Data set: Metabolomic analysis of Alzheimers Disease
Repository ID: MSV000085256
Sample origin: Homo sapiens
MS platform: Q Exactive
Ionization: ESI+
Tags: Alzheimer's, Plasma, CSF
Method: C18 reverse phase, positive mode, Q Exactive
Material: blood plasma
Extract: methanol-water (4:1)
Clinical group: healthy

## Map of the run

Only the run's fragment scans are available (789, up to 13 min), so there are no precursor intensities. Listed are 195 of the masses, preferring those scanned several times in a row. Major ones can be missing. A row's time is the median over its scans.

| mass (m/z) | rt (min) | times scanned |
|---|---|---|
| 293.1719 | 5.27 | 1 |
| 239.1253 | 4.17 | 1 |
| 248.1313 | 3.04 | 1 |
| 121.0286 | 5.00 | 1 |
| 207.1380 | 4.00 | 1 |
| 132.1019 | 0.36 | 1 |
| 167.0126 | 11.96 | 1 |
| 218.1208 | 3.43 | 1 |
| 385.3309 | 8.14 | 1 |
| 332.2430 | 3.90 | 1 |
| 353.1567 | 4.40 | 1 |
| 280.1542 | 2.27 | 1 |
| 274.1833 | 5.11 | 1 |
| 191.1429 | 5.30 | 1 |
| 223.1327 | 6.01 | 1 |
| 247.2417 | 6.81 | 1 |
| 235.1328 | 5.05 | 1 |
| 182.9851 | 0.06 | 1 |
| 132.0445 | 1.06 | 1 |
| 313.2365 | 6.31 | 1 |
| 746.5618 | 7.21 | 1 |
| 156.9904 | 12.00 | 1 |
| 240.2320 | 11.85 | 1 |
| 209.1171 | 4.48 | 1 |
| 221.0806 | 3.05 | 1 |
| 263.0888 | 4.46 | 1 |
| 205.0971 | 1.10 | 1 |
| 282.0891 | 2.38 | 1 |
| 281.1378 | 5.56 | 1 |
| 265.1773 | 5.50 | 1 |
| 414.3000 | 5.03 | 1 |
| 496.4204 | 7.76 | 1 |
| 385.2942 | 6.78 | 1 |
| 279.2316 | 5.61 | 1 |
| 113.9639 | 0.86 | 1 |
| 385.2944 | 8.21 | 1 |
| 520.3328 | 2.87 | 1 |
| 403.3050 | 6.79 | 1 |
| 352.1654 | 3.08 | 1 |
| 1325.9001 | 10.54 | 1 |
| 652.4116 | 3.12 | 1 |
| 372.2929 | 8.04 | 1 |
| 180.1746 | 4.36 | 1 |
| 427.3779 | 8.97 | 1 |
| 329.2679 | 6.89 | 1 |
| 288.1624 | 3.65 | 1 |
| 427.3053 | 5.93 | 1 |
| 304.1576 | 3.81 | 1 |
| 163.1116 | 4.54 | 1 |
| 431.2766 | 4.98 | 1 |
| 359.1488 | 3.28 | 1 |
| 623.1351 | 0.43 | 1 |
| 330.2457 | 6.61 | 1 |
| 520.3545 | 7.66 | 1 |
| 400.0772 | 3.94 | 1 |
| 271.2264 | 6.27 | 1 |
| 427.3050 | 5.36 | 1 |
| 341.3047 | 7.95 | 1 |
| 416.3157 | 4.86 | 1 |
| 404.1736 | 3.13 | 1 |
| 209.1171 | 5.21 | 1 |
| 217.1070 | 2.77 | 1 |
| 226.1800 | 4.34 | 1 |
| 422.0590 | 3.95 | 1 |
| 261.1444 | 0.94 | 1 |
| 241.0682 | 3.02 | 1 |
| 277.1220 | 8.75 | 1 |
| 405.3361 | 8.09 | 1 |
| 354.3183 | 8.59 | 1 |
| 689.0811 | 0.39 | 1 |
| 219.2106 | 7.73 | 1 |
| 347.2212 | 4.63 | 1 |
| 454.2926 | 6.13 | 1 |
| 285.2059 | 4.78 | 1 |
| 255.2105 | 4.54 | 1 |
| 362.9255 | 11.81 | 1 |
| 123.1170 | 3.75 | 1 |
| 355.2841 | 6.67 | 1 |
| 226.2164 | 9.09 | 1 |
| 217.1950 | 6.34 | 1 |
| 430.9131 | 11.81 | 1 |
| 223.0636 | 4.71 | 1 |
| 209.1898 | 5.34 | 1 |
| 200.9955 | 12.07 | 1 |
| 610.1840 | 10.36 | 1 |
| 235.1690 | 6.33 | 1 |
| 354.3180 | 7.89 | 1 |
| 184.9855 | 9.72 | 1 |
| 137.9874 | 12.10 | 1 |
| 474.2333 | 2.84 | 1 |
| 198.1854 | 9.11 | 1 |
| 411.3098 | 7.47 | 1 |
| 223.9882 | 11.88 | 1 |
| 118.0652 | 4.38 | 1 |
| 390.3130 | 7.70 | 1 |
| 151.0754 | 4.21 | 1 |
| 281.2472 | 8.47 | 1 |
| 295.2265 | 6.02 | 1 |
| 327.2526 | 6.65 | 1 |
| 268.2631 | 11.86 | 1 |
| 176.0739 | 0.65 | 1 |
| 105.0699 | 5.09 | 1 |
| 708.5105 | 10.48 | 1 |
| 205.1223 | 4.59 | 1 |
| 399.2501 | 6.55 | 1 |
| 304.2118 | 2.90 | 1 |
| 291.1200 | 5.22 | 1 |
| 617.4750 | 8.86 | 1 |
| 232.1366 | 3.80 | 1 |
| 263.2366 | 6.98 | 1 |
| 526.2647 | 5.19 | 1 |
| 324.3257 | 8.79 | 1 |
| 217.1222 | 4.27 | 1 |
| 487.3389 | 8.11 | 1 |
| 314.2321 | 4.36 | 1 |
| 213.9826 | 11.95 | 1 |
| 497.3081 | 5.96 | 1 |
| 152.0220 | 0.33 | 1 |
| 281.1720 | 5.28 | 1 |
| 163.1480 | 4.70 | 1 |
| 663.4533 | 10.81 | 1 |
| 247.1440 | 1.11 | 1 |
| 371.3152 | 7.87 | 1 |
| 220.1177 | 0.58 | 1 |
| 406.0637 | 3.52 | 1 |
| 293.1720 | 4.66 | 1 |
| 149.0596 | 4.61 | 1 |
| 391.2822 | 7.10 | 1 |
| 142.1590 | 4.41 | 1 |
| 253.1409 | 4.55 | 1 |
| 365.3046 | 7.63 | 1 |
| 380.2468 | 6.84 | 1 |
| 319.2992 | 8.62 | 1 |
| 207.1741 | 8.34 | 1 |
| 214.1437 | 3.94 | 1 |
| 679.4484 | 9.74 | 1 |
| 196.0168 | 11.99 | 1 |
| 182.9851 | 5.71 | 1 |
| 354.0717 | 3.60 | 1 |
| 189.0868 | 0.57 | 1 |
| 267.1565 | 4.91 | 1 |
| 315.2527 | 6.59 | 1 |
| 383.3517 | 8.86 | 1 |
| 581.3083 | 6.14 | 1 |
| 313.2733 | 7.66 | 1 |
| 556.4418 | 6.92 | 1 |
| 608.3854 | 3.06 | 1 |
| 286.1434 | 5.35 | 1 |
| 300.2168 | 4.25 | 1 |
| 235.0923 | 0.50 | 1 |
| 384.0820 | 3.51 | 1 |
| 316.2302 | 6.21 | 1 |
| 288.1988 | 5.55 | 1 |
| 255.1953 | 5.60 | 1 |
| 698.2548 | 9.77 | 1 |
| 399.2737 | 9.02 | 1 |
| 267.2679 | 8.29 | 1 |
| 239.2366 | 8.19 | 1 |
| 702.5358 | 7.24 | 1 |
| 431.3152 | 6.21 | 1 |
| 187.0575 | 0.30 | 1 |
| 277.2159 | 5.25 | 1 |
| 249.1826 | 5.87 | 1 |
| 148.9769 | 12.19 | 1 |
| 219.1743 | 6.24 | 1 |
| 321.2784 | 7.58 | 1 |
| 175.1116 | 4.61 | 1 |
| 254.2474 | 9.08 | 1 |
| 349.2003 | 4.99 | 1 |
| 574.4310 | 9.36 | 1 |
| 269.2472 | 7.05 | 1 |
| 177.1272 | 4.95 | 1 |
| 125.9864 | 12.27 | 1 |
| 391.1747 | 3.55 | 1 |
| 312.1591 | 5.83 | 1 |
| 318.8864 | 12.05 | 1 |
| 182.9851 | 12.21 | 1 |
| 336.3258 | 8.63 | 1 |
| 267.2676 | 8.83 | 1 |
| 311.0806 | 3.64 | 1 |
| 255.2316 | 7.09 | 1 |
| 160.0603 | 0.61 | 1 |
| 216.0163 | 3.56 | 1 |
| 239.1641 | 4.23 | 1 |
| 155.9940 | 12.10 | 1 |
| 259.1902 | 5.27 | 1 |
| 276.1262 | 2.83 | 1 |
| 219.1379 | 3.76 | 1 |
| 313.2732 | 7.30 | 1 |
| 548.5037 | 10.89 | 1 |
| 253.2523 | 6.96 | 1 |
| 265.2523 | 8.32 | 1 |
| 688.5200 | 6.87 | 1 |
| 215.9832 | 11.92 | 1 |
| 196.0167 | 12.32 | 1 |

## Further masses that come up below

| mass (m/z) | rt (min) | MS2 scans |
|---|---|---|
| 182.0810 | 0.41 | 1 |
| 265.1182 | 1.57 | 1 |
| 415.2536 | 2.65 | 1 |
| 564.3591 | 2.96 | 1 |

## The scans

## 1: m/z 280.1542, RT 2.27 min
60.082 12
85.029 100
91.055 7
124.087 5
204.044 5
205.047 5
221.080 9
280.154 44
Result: Putatively Phenylacetyl-carnitine (C15H22NO4, [M]+): C[N+](C)(C)CC(CC(=O)O)OC(=O)Cc1ccccc1.
Assigned peaks: m/z 280.154 precursor; m/z 91.055 C7H7+ benzyl/tropylium; m/z 85.029 C4H5O2+ acylcarnitine marker; m/z 60.082 C3H10N+ protonated trimethylamine

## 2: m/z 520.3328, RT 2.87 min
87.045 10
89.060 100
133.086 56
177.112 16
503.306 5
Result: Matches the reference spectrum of undecaethylene glycol. Formula C22H46O12, ion [M+NH4]+, structure C(COCCOCCOCCOCCOCCOCCOCCOCCO)OCCOCCO.
Assigned peaks: m/z 503.306 C22H47O12+ loss of NH3; m/z 177.112 C8H17O4+ (*CCOCCOCCOCCO); m/z 133.086 C6H13O3+ (*CCOCCOCCO); m/z 89.060 C4H9O2+ (*CCOCCO); m/z 87.045 C4H7O2+

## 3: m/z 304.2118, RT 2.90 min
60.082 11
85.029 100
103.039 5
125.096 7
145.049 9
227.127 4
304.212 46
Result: [M+H]+ of CAR 8:0;O, C15H29NO5 (rule-based lipid annotation).
Assigned peaks: m/z 304.212 precursor; m/z 145.049 C6H9O4+; m/z 125.096 C8H13O+; m/z 103.039 C4H7O3+; m/z 85.029 C4H5O2+; m/z 60.082 C3H10N+

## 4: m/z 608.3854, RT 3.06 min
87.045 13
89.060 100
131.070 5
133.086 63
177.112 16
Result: [M+NH4]+ of C26H54O14. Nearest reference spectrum HO-PEG13-OH, OCCOCCOCCOCCOCCOCCOCCOCCOCCOCCOCCOCCOCCO; the fit is partial, so an isomer is as likely.
Assigned peaks: m/z 177.112 C8H17O4+; m/z 133.086 C6H13O3+; m/z 89.060 C4H9O2+; m/z 87.045 C4H7O2+

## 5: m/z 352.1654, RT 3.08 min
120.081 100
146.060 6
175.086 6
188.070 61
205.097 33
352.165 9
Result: [M+H]+ of H-phe-trp-oh (C20H21N3O3); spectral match. NC(Cc1ccccc1)C(=O)NC(Cc1c[nH]c2ccccc12)C(=O)O.
Assigned peaks: m/z 352.165 precursor; m/z 205.097 C11H13N2O2+ (*NC(Cc1c[nH]c2ccccc12)C(=O)O); m/z 188.070 C11H10NO2+ (*C(Cc1c[nH]c2ccccc12)C(=O)O); m/z 175.086 C10H11N2O+; m/z 146.060 C9H8NO+; m/z 120.081 C8H10N+ phenylalanine immonium

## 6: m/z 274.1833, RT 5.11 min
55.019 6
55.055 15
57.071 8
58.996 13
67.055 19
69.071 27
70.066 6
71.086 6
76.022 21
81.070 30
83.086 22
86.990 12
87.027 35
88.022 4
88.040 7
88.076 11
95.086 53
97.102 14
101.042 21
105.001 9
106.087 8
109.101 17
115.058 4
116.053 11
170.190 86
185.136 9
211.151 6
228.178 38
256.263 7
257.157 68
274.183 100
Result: [M+H]+ of C14H27NO2S; a weak lead is 2-decyl-1,3-thiazolidine-4-carboxylic acid, CCCCCCCCCCC1NC(C(=O)O)CS1 or something close to it.
Assigned peaks: m/z 274.183 precursor; m/z 257.157 C14H25O2S+ loss of NH3; m/z 228.178 C13H26NS+ loss of CH2O2; m/z 211.151 C13H23S+ loss of CH5NO2; m/z 185.136 C11H21S+ loss of C3H7NO2; m/z 170.190 C11H24N+; m/z 116.053 C5H10NS+; m/z 115.058 C6H11S+; m/z 109.101 C8H13+; m/z 106.087 C4H12NO2+; m/z 105.001 C3H5O2S+; m/z 101.042 C5H9S+; m/z 97.102 C7H13+; m/z 95.086 C7H11+; m/z 88.076 C4H10NO+; m/z 88.040 C3H6NO2+; m/z 88.022 C3H6NS+; m/z 87.027 C4H7S+; m/z 86.990 C3H3OS+; m/z 83.086 C6H11+; m/z 81.070 C6H9+; m/z 76.022 C2H6NS+; m/z 71.086 C5H11+; m/z 70.066 C4H8N+; m/z 69.071 C5H9+; m/z 67.055 C5H7+; m/z 58.996 C2H3S+; m/z 57.071 C4H9+; m/z 55.055 C4H7+; m/z 55.019 C3H3O+

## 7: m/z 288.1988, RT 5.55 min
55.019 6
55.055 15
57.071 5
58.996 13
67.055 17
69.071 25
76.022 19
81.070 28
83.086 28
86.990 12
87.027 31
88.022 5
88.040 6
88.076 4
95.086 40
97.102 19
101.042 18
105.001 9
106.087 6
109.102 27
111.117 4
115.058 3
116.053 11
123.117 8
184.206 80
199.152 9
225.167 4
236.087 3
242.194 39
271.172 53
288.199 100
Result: [M+H]+ of C15H29NO2S; a weak lead is 2-undecyl-1,3-thiazolidine-4-carboxylic Acid, CCCCCCCCCCCC1NC(C(=O)O)CS1 or something close to it.
Assigned peaks: m/z 288.199 precursor; m/z 271.172 C15H27O2S+ loss of NH3; m/z 242.194 C14H28NS+ loss of CH2O2; m/z 225.167 C14H25S+ loss of CH5NO2; m/z 199.152 C12H23S+ loss of C3H7NO2; m/z 184.206 C12H26N+; m/z 123.117 C9H15+; m/z 116.053 C5H10NS+; m/z 115.058 C6H11S+; m/z 111.117 C8H15+; m/z 109.102 C8H13+; m/z 106.087 C4H12NO2+; m/z 105.001 C3H5O2S+; m/z 101.042 C5H9S+; m/z 97.102 C7H13+; m/z 95.086 C7H11+; m/z 88.076 C4H10NO+; m/z 88.040 C3H6NO2+; m/z 88.022 C3H6NS+; m/z 87.027 C4H7S+; m/z 86.990 C3H3OS+; m/z 83.086 C6H11+; m/z 81.070 C6H9+; m/z 76.022 C2H6NS+; m/z 69.071 C5H9+; m/z 67.055 C5H7+; m/z 58.996 C2H3S+; m/z 57.071 C4H9+; m/z 55.055 C4H7+; m/z 55.019 C3H3O+

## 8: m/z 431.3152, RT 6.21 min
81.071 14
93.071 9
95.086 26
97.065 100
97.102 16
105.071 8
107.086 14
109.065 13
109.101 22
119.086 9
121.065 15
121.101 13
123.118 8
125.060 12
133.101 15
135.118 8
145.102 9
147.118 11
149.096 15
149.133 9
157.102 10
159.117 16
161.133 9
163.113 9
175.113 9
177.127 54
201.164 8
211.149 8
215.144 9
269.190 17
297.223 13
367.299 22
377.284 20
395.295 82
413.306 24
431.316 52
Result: [M+H]+ of C27H42O4: CC(CCCC(C)C1CCC2C3C(O)CC4=CC(=O)CCC4(C)C3CCC12C)C(=O)O.
Assigned peaks: m/z 431.316 precursor; m/z 413.306 C27H41O3+ loss of H2O; m/z 395.295 C27H39O2+ loss of 2 H2O; m/z 377.284 C27H37O+ loss of 3 H2O; m/z 297.223 C21H29O+; m/z 269.190 C19H25O+; m/z 215.144 C15H19O+; m/z 211.149 C16H19+; m/z 201.164 C15H21+; m/z 177.127 C12H17O+; m/z 175.113 C12H15O+; m/z 163.113 C11H15O+; m/z 161.133 C12H17+; m/z 159.117 C12H15+; m/z 157.102 C12H13+; m/z 149.133 C11H17+; m/z 149.096 C10H13O+; m/z 147.118 C11H15+; m/z 145.102 C11H13+; m/z 135.118 C10H15+; m/z 133.101 C10H13+; m/z 125.060 C7H9O2+; m/z 123.118 C9H15+; m/z 121.101 C9H13+; m/z 121.065 C8H9O+; m/z 119.086 C9H11+; m/z 109.101 C8H13+; m/z 109.065 C7H9O+; m/z 107.086 C8H11+; m/z 105.071 C8H9+; m/z 97.102 C7H13+; m/z 97.065 C6H9O+; m/z 95.086 C7H11+; m/z 93.071 C7H9+; m/z 81.071 C6H9+
Candidates for C27H42O4 [M+H]+, with the chance of each: CC(CCCC(C)C1CCC2C3C(O)CC4=CC(=O)CCC4(C)C3CCC12C)C(=O)O 95%; none of these 5%

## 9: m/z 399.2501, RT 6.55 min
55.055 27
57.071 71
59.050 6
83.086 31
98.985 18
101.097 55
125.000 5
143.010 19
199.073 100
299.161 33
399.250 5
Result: [M+H]+ of C18H39O7P: Tri(butoxyethyl)phosphate, CCCCOCCOP(=O)(OCCOCCCC)OCCOCCCC.
Assigned peaks: m/z 399.250 precursor; m/z 199.073 C6H16O5P+; m/z 143.010 C2H8O5P+; m/z 125.000 C2H6O4P+; m/z 101.097 C6H13O+ (*CCOCCCC); m/z 98.985 H4O4P+; m/z 83.086 C6H11+; m/z 59.050 C3H7O+; m/z 57.071 C4H9+ (*CCCC); m/z 55.055 C4H7+
Candidates for C18H39O7P [M+H]+, with the chance of each: Tri(butoxyethyl)phosphate, CCCCOCCOP(=O)(OCCOCCCC)OCCOCCCC 97%; none of these 3%

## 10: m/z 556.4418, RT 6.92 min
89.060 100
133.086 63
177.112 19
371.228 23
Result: [M+NH4]+ of C28H58O9; probably Octaethylene glycol monododecyl ether, CCCCCCCCCCCCOCCOCCOCCOCCOCCOCCOCCOCCO or a near isomer.
Assigned peaks: m/z 371.228 C16H35O9+; m/z 177.112 C8H17O4+; m/z 133.086 C6H13O3+; m/z 89.060 C4H9O2+

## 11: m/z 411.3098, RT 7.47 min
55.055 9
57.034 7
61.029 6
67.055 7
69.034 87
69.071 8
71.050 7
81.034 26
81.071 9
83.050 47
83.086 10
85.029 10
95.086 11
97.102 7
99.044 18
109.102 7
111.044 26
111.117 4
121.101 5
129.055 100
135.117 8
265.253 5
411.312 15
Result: [M+H-H2O]+ of C24H44O6; a weak lead is Sorbitan monooleate, CCCCCCCCC=CCCCCCCCC(=O)OCC(O)C1OCC(O)C1O or something close to it.
Assigned peaks: m/z 411.312 precursor; m/z 265.253 C18H33O+; m/z 135.117 C10H15+; m/z 129.055 C6H9O3+; m/z 121.101 C9H13+; m/z 111.117 C8H15+; m/z 111.044 C6H7O2+; m/z 109.102 C8H13+; m/z 99.044 C5H7O2+; m/z 97.102 C7H13+; m/z 95.086 C7H11+; m/z 85.029 C4H5O2+; m/z 83.086 C6H11+; m/z 83.050 C5H7O+; m/z 81.071 C6H9+; m/z 81.034 C5H5O+; m/z 71.050 C4H7O+; m/z 69.071 C5H9+; m/z 69.034 C4H5O+; m/z 67.055 C5H7+; m/z 61.029 C2H5O2+; m/z 57.034 C3H5O+; m/z 55.055 C4H7+
Candidates, with the chance of each: Sorbitan monooleate, CCCCCCCCC=CCCCCCCCC(=O)OCC(O)C1OCC(O)C1O as [M+H-H2O]+ 42%; CCCCCCCCC=CCCCCCCCC(=O)OC1COC2C(O)COC12 as [M+H]+ 22%; CCCCCCCCC=CCCCCCCCC(=O)OC(CO)C1OCC(O)C1O as [M+H-H2O]+ 5%; none of these 31%

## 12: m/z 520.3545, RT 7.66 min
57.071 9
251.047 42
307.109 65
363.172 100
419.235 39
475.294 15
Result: Tentatively bis(2,4-ditert-butylphenyl) ethyl phosphate, CCOP(=O)(Oc1ccc(C(C)(C)C)cc1C(C)(C)C)Oc1ccc(C(C)(C)C)cc1C(C)(C)C (C30H47O4P, [M+NH4]+).
Assigned peaks: m/z 419.235 C24H36O4P+; m/z 363.172 C20H28O4P+; m/z 307.109 C16H20O4P+; m/z 251.047 C12H12O4P+; m/z 57.071 C4H9+
Candidates for C30H47O4P [M+NH4]+, with the chance of each: bis(2,4-ditert-butylphenyl) ethyl phosphate, CCOP(=O)(Oc1ccc(C(C)(C)C)cc1C(C)(C)C)Oc1ccc(C(C)(C)C)cc1C(C)(C)C 64%; none of these 36%

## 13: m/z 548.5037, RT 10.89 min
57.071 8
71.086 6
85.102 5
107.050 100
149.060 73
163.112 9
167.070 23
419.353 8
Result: [M+NH4]+ of C35H62O3; probably Irganox 1076, CCCCCCCCCCCCCCCCCCOC(=O)CCc1cc(C(C)(C)C)c(O)c(C(C)(C)C)c1 or a near isomer. Likely class: Fatty Acyls.
Assigned peaks: m/z 419.353 C27H47O3+; m/z 167.070 C9H11O3+; m/z 163.112 C11H15O+; m/z 149.060 C9H9O2+; m/z 107.050 C7H7O+; m/z 85.102 C6H13+; m/z 71.086 C5H11+; m/z 57.071 C4H9+

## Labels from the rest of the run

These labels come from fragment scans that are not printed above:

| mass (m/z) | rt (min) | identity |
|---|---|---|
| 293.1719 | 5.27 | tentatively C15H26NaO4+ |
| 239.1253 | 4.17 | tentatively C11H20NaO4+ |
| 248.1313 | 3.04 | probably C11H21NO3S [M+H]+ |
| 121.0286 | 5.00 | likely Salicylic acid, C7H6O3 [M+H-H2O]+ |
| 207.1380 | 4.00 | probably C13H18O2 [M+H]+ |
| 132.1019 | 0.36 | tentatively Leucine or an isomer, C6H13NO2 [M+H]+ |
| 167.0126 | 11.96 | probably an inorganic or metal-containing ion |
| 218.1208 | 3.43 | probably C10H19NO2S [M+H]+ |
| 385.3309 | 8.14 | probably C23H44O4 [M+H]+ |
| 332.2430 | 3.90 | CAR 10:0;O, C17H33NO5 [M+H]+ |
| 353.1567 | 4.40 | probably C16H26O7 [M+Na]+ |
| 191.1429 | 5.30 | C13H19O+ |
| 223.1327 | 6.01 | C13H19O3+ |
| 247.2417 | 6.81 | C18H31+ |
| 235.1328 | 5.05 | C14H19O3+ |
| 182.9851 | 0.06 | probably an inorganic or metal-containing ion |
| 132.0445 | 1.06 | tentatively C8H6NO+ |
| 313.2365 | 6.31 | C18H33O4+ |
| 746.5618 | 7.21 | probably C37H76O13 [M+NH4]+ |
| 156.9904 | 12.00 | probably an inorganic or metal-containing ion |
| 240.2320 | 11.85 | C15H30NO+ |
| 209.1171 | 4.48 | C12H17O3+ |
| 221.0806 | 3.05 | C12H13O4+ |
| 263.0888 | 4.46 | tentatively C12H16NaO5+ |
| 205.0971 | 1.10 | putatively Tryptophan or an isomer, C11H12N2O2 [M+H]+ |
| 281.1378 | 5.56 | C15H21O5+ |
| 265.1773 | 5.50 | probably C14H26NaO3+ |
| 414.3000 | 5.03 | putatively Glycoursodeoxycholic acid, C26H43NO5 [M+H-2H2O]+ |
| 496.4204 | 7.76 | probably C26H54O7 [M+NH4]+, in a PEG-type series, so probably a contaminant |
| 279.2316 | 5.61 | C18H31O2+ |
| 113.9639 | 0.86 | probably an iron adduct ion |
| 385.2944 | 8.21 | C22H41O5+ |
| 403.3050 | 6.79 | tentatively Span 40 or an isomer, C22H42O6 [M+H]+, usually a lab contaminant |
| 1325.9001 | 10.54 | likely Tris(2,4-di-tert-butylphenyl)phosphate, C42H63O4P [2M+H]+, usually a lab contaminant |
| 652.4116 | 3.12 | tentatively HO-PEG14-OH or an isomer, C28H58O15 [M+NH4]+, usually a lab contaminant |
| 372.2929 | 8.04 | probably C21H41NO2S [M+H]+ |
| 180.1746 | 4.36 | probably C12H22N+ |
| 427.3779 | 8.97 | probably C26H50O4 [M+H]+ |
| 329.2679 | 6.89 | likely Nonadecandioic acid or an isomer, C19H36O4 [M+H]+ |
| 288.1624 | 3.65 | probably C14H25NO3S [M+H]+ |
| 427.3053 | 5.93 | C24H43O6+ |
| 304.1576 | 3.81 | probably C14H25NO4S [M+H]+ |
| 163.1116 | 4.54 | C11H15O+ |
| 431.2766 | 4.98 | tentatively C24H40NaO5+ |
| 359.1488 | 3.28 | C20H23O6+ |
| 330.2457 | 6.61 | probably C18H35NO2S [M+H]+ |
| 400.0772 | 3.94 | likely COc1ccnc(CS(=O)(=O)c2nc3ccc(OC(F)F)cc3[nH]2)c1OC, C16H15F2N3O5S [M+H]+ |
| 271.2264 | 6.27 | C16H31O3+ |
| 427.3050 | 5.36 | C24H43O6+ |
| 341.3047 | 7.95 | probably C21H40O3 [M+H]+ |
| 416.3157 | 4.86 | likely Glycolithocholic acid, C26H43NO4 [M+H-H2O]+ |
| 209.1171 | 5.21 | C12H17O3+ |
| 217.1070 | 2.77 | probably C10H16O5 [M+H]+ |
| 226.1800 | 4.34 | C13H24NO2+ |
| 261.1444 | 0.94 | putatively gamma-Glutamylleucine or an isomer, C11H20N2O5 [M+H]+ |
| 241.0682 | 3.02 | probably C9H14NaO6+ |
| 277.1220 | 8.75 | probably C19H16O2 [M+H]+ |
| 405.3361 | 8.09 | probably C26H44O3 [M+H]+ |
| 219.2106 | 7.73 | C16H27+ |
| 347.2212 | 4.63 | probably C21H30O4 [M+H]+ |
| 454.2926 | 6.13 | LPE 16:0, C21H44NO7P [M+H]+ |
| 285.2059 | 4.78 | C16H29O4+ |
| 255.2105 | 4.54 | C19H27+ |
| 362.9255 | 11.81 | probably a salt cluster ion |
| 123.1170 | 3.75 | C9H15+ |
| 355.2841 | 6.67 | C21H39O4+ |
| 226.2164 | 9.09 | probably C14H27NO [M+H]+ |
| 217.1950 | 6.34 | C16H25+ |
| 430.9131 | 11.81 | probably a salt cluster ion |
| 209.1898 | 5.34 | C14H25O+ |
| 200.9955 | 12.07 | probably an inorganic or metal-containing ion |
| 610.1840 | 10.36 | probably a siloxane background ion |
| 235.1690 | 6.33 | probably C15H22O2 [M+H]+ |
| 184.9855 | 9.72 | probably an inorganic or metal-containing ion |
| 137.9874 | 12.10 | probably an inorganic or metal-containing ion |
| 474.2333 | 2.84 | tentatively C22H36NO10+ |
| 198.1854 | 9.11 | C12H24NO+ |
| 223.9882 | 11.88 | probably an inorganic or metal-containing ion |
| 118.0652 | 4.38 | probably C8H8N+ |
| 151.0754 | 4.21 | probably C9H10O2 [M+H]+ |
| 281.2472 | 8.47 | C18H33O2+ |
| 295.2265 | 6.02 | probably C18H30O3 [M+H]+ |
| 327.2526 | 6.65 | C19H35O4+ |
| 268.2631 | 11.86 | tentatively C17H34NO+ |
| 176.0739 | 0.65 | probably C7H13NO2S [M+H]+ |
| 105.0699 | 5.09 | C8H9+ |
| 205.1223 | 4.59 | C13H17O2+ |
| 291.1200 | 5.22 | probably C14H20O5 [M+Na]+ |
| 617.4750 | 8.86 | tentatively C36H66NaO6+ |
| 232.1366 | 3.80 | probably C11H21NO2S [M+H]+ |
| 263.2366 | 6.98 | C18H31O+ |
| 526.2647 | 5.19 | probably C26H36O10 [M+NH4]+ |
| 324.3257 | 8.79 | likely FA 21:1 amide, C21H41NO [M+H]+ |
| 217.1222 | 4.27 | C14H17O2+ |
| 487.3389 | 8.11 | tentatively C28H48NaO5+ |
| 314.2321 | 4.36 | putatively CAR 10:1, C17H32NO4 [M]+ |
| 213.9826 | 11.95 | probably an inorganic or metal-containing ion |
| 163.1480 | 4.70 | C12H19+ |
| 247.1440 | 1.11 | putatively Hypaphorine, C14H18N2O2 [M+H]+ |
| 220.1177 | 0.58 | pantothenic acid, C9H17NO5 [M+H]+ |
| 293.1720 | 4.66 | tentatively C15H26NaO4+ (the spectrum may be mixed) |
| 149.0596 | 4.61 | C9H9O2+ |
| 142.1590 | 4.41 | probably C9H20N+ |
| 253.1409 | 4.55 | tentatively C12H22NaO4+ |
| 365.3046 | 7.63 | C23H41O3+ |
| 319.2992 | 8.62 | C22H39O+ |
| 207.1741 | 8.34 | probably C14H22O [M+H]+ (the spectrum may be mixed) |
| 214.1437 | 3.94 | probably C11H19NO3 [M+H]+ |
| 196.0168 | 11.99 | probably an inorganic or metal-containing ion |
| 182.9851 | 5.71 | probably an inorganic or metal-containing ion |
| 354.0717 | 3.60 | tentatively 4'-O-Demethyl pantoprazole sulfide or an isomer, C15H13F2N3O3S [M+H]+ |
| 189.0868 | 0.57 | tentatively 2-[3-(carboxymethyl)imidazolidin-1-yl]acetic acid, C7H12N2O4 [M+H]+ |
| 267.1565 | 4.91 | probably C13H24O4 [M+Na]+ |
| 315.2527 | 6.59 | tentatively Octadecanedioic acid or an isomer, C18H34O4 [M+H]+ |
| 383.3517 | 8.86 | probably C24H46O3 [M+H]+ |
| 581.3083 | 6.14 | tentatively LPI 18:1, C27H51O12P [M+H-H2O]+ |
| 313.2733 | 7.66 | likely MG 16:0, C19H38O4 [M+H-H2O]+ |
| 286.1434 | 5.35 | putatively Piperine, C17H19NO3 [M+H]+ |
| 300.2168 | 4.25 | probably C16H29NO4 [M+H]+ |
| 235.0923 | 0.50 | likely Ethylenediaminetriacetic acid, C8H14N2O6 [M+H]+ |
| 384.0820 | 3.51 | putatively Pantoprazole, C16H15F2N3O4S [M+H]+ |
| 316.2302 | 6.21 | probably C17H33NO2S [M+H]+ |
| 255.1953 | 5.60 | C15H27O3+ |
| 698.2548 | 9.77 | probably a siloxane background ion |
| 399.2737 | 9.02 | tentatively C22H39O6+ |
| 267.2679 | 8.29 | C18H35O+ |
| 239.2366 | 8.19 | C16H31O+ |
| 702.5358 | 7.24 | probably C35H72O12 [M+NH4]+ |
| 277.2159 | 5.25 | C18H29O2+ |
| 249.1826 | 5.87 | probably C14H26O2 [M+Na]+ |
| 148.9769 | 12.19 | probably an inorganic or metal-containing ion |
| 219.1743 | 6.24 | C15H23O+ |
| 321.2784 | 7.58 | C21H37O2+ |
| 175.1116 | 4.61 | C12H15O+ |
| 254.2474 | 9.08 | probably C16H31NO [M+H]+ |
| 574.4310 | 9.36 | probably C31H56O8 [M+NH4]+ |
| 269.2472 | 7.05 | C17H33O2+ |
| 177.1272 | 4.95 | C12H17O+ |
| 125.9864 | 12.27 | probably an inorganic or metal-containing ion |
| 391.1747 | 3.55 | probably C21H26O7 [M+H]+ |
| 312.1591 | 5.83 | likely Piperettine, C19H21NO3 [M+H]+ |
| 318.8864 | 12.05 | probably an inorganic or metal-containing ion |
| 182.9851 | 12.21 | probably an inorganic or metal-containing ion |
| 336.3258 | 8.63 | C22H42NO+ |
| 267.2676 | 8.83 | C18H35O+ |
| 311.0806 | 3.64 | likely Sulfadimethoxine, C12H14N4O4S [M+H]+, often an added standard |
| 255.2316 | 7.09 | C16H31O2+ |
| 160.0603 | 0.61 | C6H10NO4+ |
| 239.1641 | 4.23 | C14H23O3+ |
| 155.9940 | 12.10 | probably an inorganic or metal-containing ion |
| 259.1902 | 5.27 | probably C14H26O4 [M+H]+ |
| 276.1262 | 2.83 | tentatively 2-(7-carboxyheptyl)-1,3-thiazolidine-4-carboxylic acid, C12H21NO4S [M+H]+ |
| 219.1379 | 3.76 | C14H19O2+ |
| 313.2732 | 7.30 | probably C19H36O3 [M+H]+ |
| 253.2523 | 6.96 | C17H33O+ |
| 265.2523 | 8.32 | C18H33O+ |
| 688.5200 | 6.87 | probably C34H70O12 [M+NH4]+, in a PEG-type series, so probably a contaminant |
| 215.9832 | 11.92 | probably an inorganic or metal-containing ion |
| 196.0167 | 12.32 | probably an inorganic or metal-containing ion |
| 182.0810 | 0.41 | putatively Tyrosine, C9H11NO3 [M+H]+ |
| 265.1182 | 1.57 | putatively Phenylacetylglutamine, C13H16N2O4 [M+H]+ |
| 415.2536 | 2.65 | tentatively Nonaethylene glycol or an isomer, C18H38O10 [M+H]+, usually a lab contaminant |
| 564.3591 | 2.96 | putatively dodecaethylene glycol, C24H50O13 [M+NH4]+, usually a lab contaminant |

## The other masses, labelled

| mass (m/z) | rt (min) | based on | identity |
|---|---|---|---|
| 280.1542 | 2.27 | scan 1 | putatively Phenylacetyl-carnitine, C15H22NO4 [M]+ |
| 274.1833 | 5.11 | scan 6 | tentatively 2-decyl-1,3-thiazolidine-4-carboxylic acid or an isomer, C14H27NO2S [M+H]+ |
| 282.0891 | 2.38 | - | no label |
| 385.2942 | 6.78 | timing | probably [M+H-H2O]+ of the molecule that gives 403.3050 (tentatively Span 40 or an isomer), usually a lab contaminant |
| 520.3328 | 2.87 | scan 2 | putatively undecaethylene glycol, C22H46O12 [M+NH4]+, usually a lab contaminant |
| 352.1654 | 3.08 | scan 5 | putatively H-phe-trp-oh, C20H21N3O3 [M+H]+ |
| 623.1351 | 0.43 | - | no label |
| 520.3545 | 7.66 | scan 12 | tentatively bis(2,4-ditert-butylphenyl) ethyl phosphate, C30H47O4P [M+NH4]+, usually a lab contaminant |
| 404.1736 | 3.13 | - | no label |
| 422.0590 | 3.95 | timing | probably [M+Na]+ of the molecule that gives 400.0772 (C16H15F2N3O5S) |
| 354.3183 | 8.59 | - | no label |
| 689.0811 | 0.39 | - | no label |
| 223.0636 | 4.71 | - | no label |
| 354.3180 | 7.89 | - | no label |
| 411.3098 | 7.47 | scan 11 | tentatively Sorbitan monooleate or an isomer, C24H44O6 [M+H-H2O]+, usually a lab contaminant |
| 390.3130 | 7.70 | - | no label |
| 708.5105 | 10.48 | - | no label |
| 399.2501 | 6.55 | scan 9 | Tri(butoxyethyl)phosphate, C18H39O7P [M+H]+, usually a lab contaminant |
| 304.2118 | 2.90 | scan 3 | CAR 8:0;O, C15H29NO5 [M+H]+ |
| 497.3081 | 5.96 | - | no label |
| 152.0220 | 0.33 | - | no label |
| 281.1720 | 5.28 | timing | probably [M+Na]+ of the molecule that gives 259.1902 (C14H26O4) |
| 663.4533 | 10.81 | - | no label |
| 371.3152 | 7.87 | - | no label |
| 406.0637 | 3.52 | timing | probably [M+Na]+ of the molecule that gives 384.0820 (putatively Pantoprazole) |
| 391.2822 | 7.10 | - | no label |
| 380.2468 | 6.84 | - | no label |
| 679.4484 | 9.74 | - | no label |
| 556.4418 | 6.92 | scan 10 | likely Octaethylene glycol monododecyl ether or an isomer, C28H58O9 [M+NH4]+, usually a lab contaminant |
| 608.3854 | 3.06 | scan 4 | tentatively HO-PEG13-OH or an isomer, C26H54O14 [M+NH4]+, usually a lab contaminant |
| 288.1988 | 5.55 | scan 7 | tentatively 2-undecyl-1,3-thiazolidine-4-carboxylic Acid or an isomer, C15H29NO2S [M+H]+ |
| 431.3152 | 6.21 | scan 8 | CC(CCCC(C)C1CCC2C3C(O)CC4=CC(=O)CCC4(C)C3CCC12C)C(=O)O, C27H42O4 [M+H]+ |
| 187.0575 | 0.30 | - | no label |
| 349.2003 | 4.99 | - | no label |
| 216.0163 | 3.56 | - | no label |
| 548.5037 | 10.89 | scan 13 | likely Irganox 1076 or an isomer, C35H62O3 [M+NH4]+, usually a lab contaminant |

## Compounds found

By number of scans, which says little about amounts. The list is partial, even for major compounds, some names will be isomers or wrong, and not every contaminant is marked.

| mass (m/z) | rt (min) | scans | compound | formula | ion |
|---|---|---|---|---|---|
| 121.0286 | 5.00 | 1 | likely Salicylic acid | C7H6O3 | [M+H-H2O]+ |
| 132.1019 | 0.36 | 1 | tentatively Leucine or an isomer | C6H13NO2 | [M+H]+ |
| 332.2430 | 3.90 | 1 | CAR 10:0;O | C17H33NO5 | [M+H]+ |
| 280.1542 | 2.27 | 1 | putatively Phenylacetyl-carnitine | C15H22NO4 | [M]+ |
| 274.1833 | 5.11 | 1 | tentatively 2-decyl-1,3-thiazolidine-4-carboxylic acid or an isomer | C14H27NO2S | [M+H]+ |
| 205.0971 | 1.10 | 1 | putatively Tryptophan or an isomer | C11H12N2O2 | [M+H]+ |
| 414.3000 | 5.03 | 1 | putatively Glycoursodeoxycholic acid | C26H43NO5 | [M+H-2H2O]+ |
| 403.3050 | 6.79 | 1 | tentatively Span 40 or an isomer, usually a lab contaminant | C22H42O6 | [M+H]+ |
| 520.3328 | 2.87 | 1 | putatively undecaethylene glycol, usually a lab contaminant | C22H46O12 | [M+NH4]+ |
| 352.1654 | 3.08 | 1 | putatively H-phe-trp-oh | C20H21N3O3 | [M+H]+ |
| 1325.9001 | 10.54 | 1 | likely Tris(2,4-di-tert-butylphenyl)phosphate, usually a lab contaminant | C42H63O4P | [2M+H]+ |
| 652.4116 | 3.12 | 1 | tentatively HO-PEG14-OH or an isomer, usually a lab contaminant | C28H58O15 | [M+NH4]+ |
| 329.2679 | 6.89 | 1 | likely Nonadecandioic acid or an isomer | C19H36O4 | [M+H]+ |
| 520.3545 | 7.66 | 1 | tentatively bis(2,4-ditert-butylphenyl) ethyl phosphate, usually a lab contaminant | C30H47O4P | [M+NH4]+ |
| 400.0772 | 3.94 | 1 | likely COc1ccnc(CS(=O)(=O)c2nc3ccc(OC(F)F)cc3[nH]2)c1OC | C16H15F2N3O5S | [M+H]+ |
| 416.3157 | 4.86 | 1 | likely Glycolithocholic acid | C26H43NO4 | [M+H-H2O]+ |
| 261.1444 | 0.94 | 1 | putatively gamma-Glutamylleucine or an isomer | C11H20N2O5 | [M+H]+ |
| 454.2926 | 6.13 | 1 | LPE 16:0 | C21H44NO7P | [M+H]+ |
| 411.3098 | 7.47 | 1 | tentatively Sorbitan monooleate or an isomer, usually a lab contaminant | C24H44O6 | [M+H-H2O]+ |
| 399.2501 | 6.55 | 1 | Tri(butoxyethyl)phosphate, usually a lab contaminant | C18H39O7P | [M+H]+ |
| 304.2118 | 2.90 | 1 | CAR 8:0;O | C15H29NO5 | [M+H]+ |
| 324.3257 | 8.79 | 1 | likely FA 21:1 amide | C21H41NO | [M+H]+ |
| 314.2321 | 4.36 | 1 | putatively CAR 10:1 | C17H32NO4 | [M]+ |
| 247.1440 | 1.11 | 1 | putatively Hypaphorine | C14H18N2O2 | [M+H]+ |
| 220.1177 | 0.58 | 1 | pantothenic acid | C9H17NO5 | [M+H]+ |
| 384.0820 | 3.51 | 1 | putatively Pantoprazole | C16H15F2N3O4S | [M+H]+ |
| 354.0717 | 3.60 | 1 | tentatively 4'-O-Demethyl pantoprazole sulfide or an isomer | C15H13F2N3O3S | [M+H]+ |
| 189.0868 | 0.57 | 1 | tentatively 2-[3-(carboxymethyl)imidazolidin-1-yl]acetic acid | C7H12N2O4 | [M+H]+ |
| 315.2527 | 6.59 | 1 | tentatively Octadecanedioic acid or an isomer | C18H34O4 | [M+H]+ |
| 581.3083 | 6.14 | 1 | tentatively LPI 18:1 | C27H51O12P | [M+H-H2O]+ |
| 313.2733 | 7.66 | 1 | likely MG 16:0 | C19H38O4 | [M+H-H2O]+ |
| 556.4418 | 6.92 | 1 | likely Octaethylene glycol monododecyl ether or an isomer, usually a lab contaminant | C28H58O9 | [M+NH4]+ |
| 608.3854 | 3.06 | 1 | tentatively HO-PEG13-OH or an isomer, usually a lab contaminant | C26H54O14 | [M+NH4]+ |
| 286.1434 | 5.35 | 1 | putatively Piperine | C17H19NO3 | [M+H]+ |
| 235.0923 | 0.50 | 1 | likely Ethylenediaminetriacetic acid | C8H14N2O6 | [M+H]+ |
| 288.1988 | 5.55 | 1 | tentatively 2-undecyl-1,3-thiazolidine-4-carboxylic Acid or an isomer | C15H29NO2S | [M+H]+ |
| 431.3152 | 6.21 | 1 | CC(CCCC(C)C1CCC2C3C(O)CC4=CC(=O)CCC4(C)C3CCC12C)C(=O)O | C27H42O4 | [M+H]+ |
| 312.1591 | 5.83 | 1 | likely Piperettine | C19H21NO3 | [M+H]+ |
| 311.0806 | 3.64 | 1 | likely Sulfadimethoxine, often an added standard | C12H14N4O4S | [M+H]+ |
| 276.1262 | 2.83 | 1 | tentatively 2-(7-carboxyheptyl)-1,3-thiazolidine-4-carboxylic acid | C12H21NO4S | [M+H]+ |
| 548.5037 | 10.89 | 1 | likely Irganox 1076 or an isomer, usually a lab contaminant | C35H62O3 | [M+NH4]+ |
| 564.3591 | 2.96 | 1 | putatively dodecaethylene glycol, usually a lab contaminant | C24H50O13 | [M+NH4]+ |
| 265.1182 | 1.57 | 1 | putatively Phenylacetylglutamine | C13H16N2O4 | [M+H]+ |
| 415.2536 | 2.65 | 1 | tentatively Nonaethylene glycol or an isomer, usually a lab contaminant | C18H38O10 | [M+H]+ |
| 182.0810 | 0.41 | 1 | putatively Tyrosine | C9H11NO3 | [M+H]+ |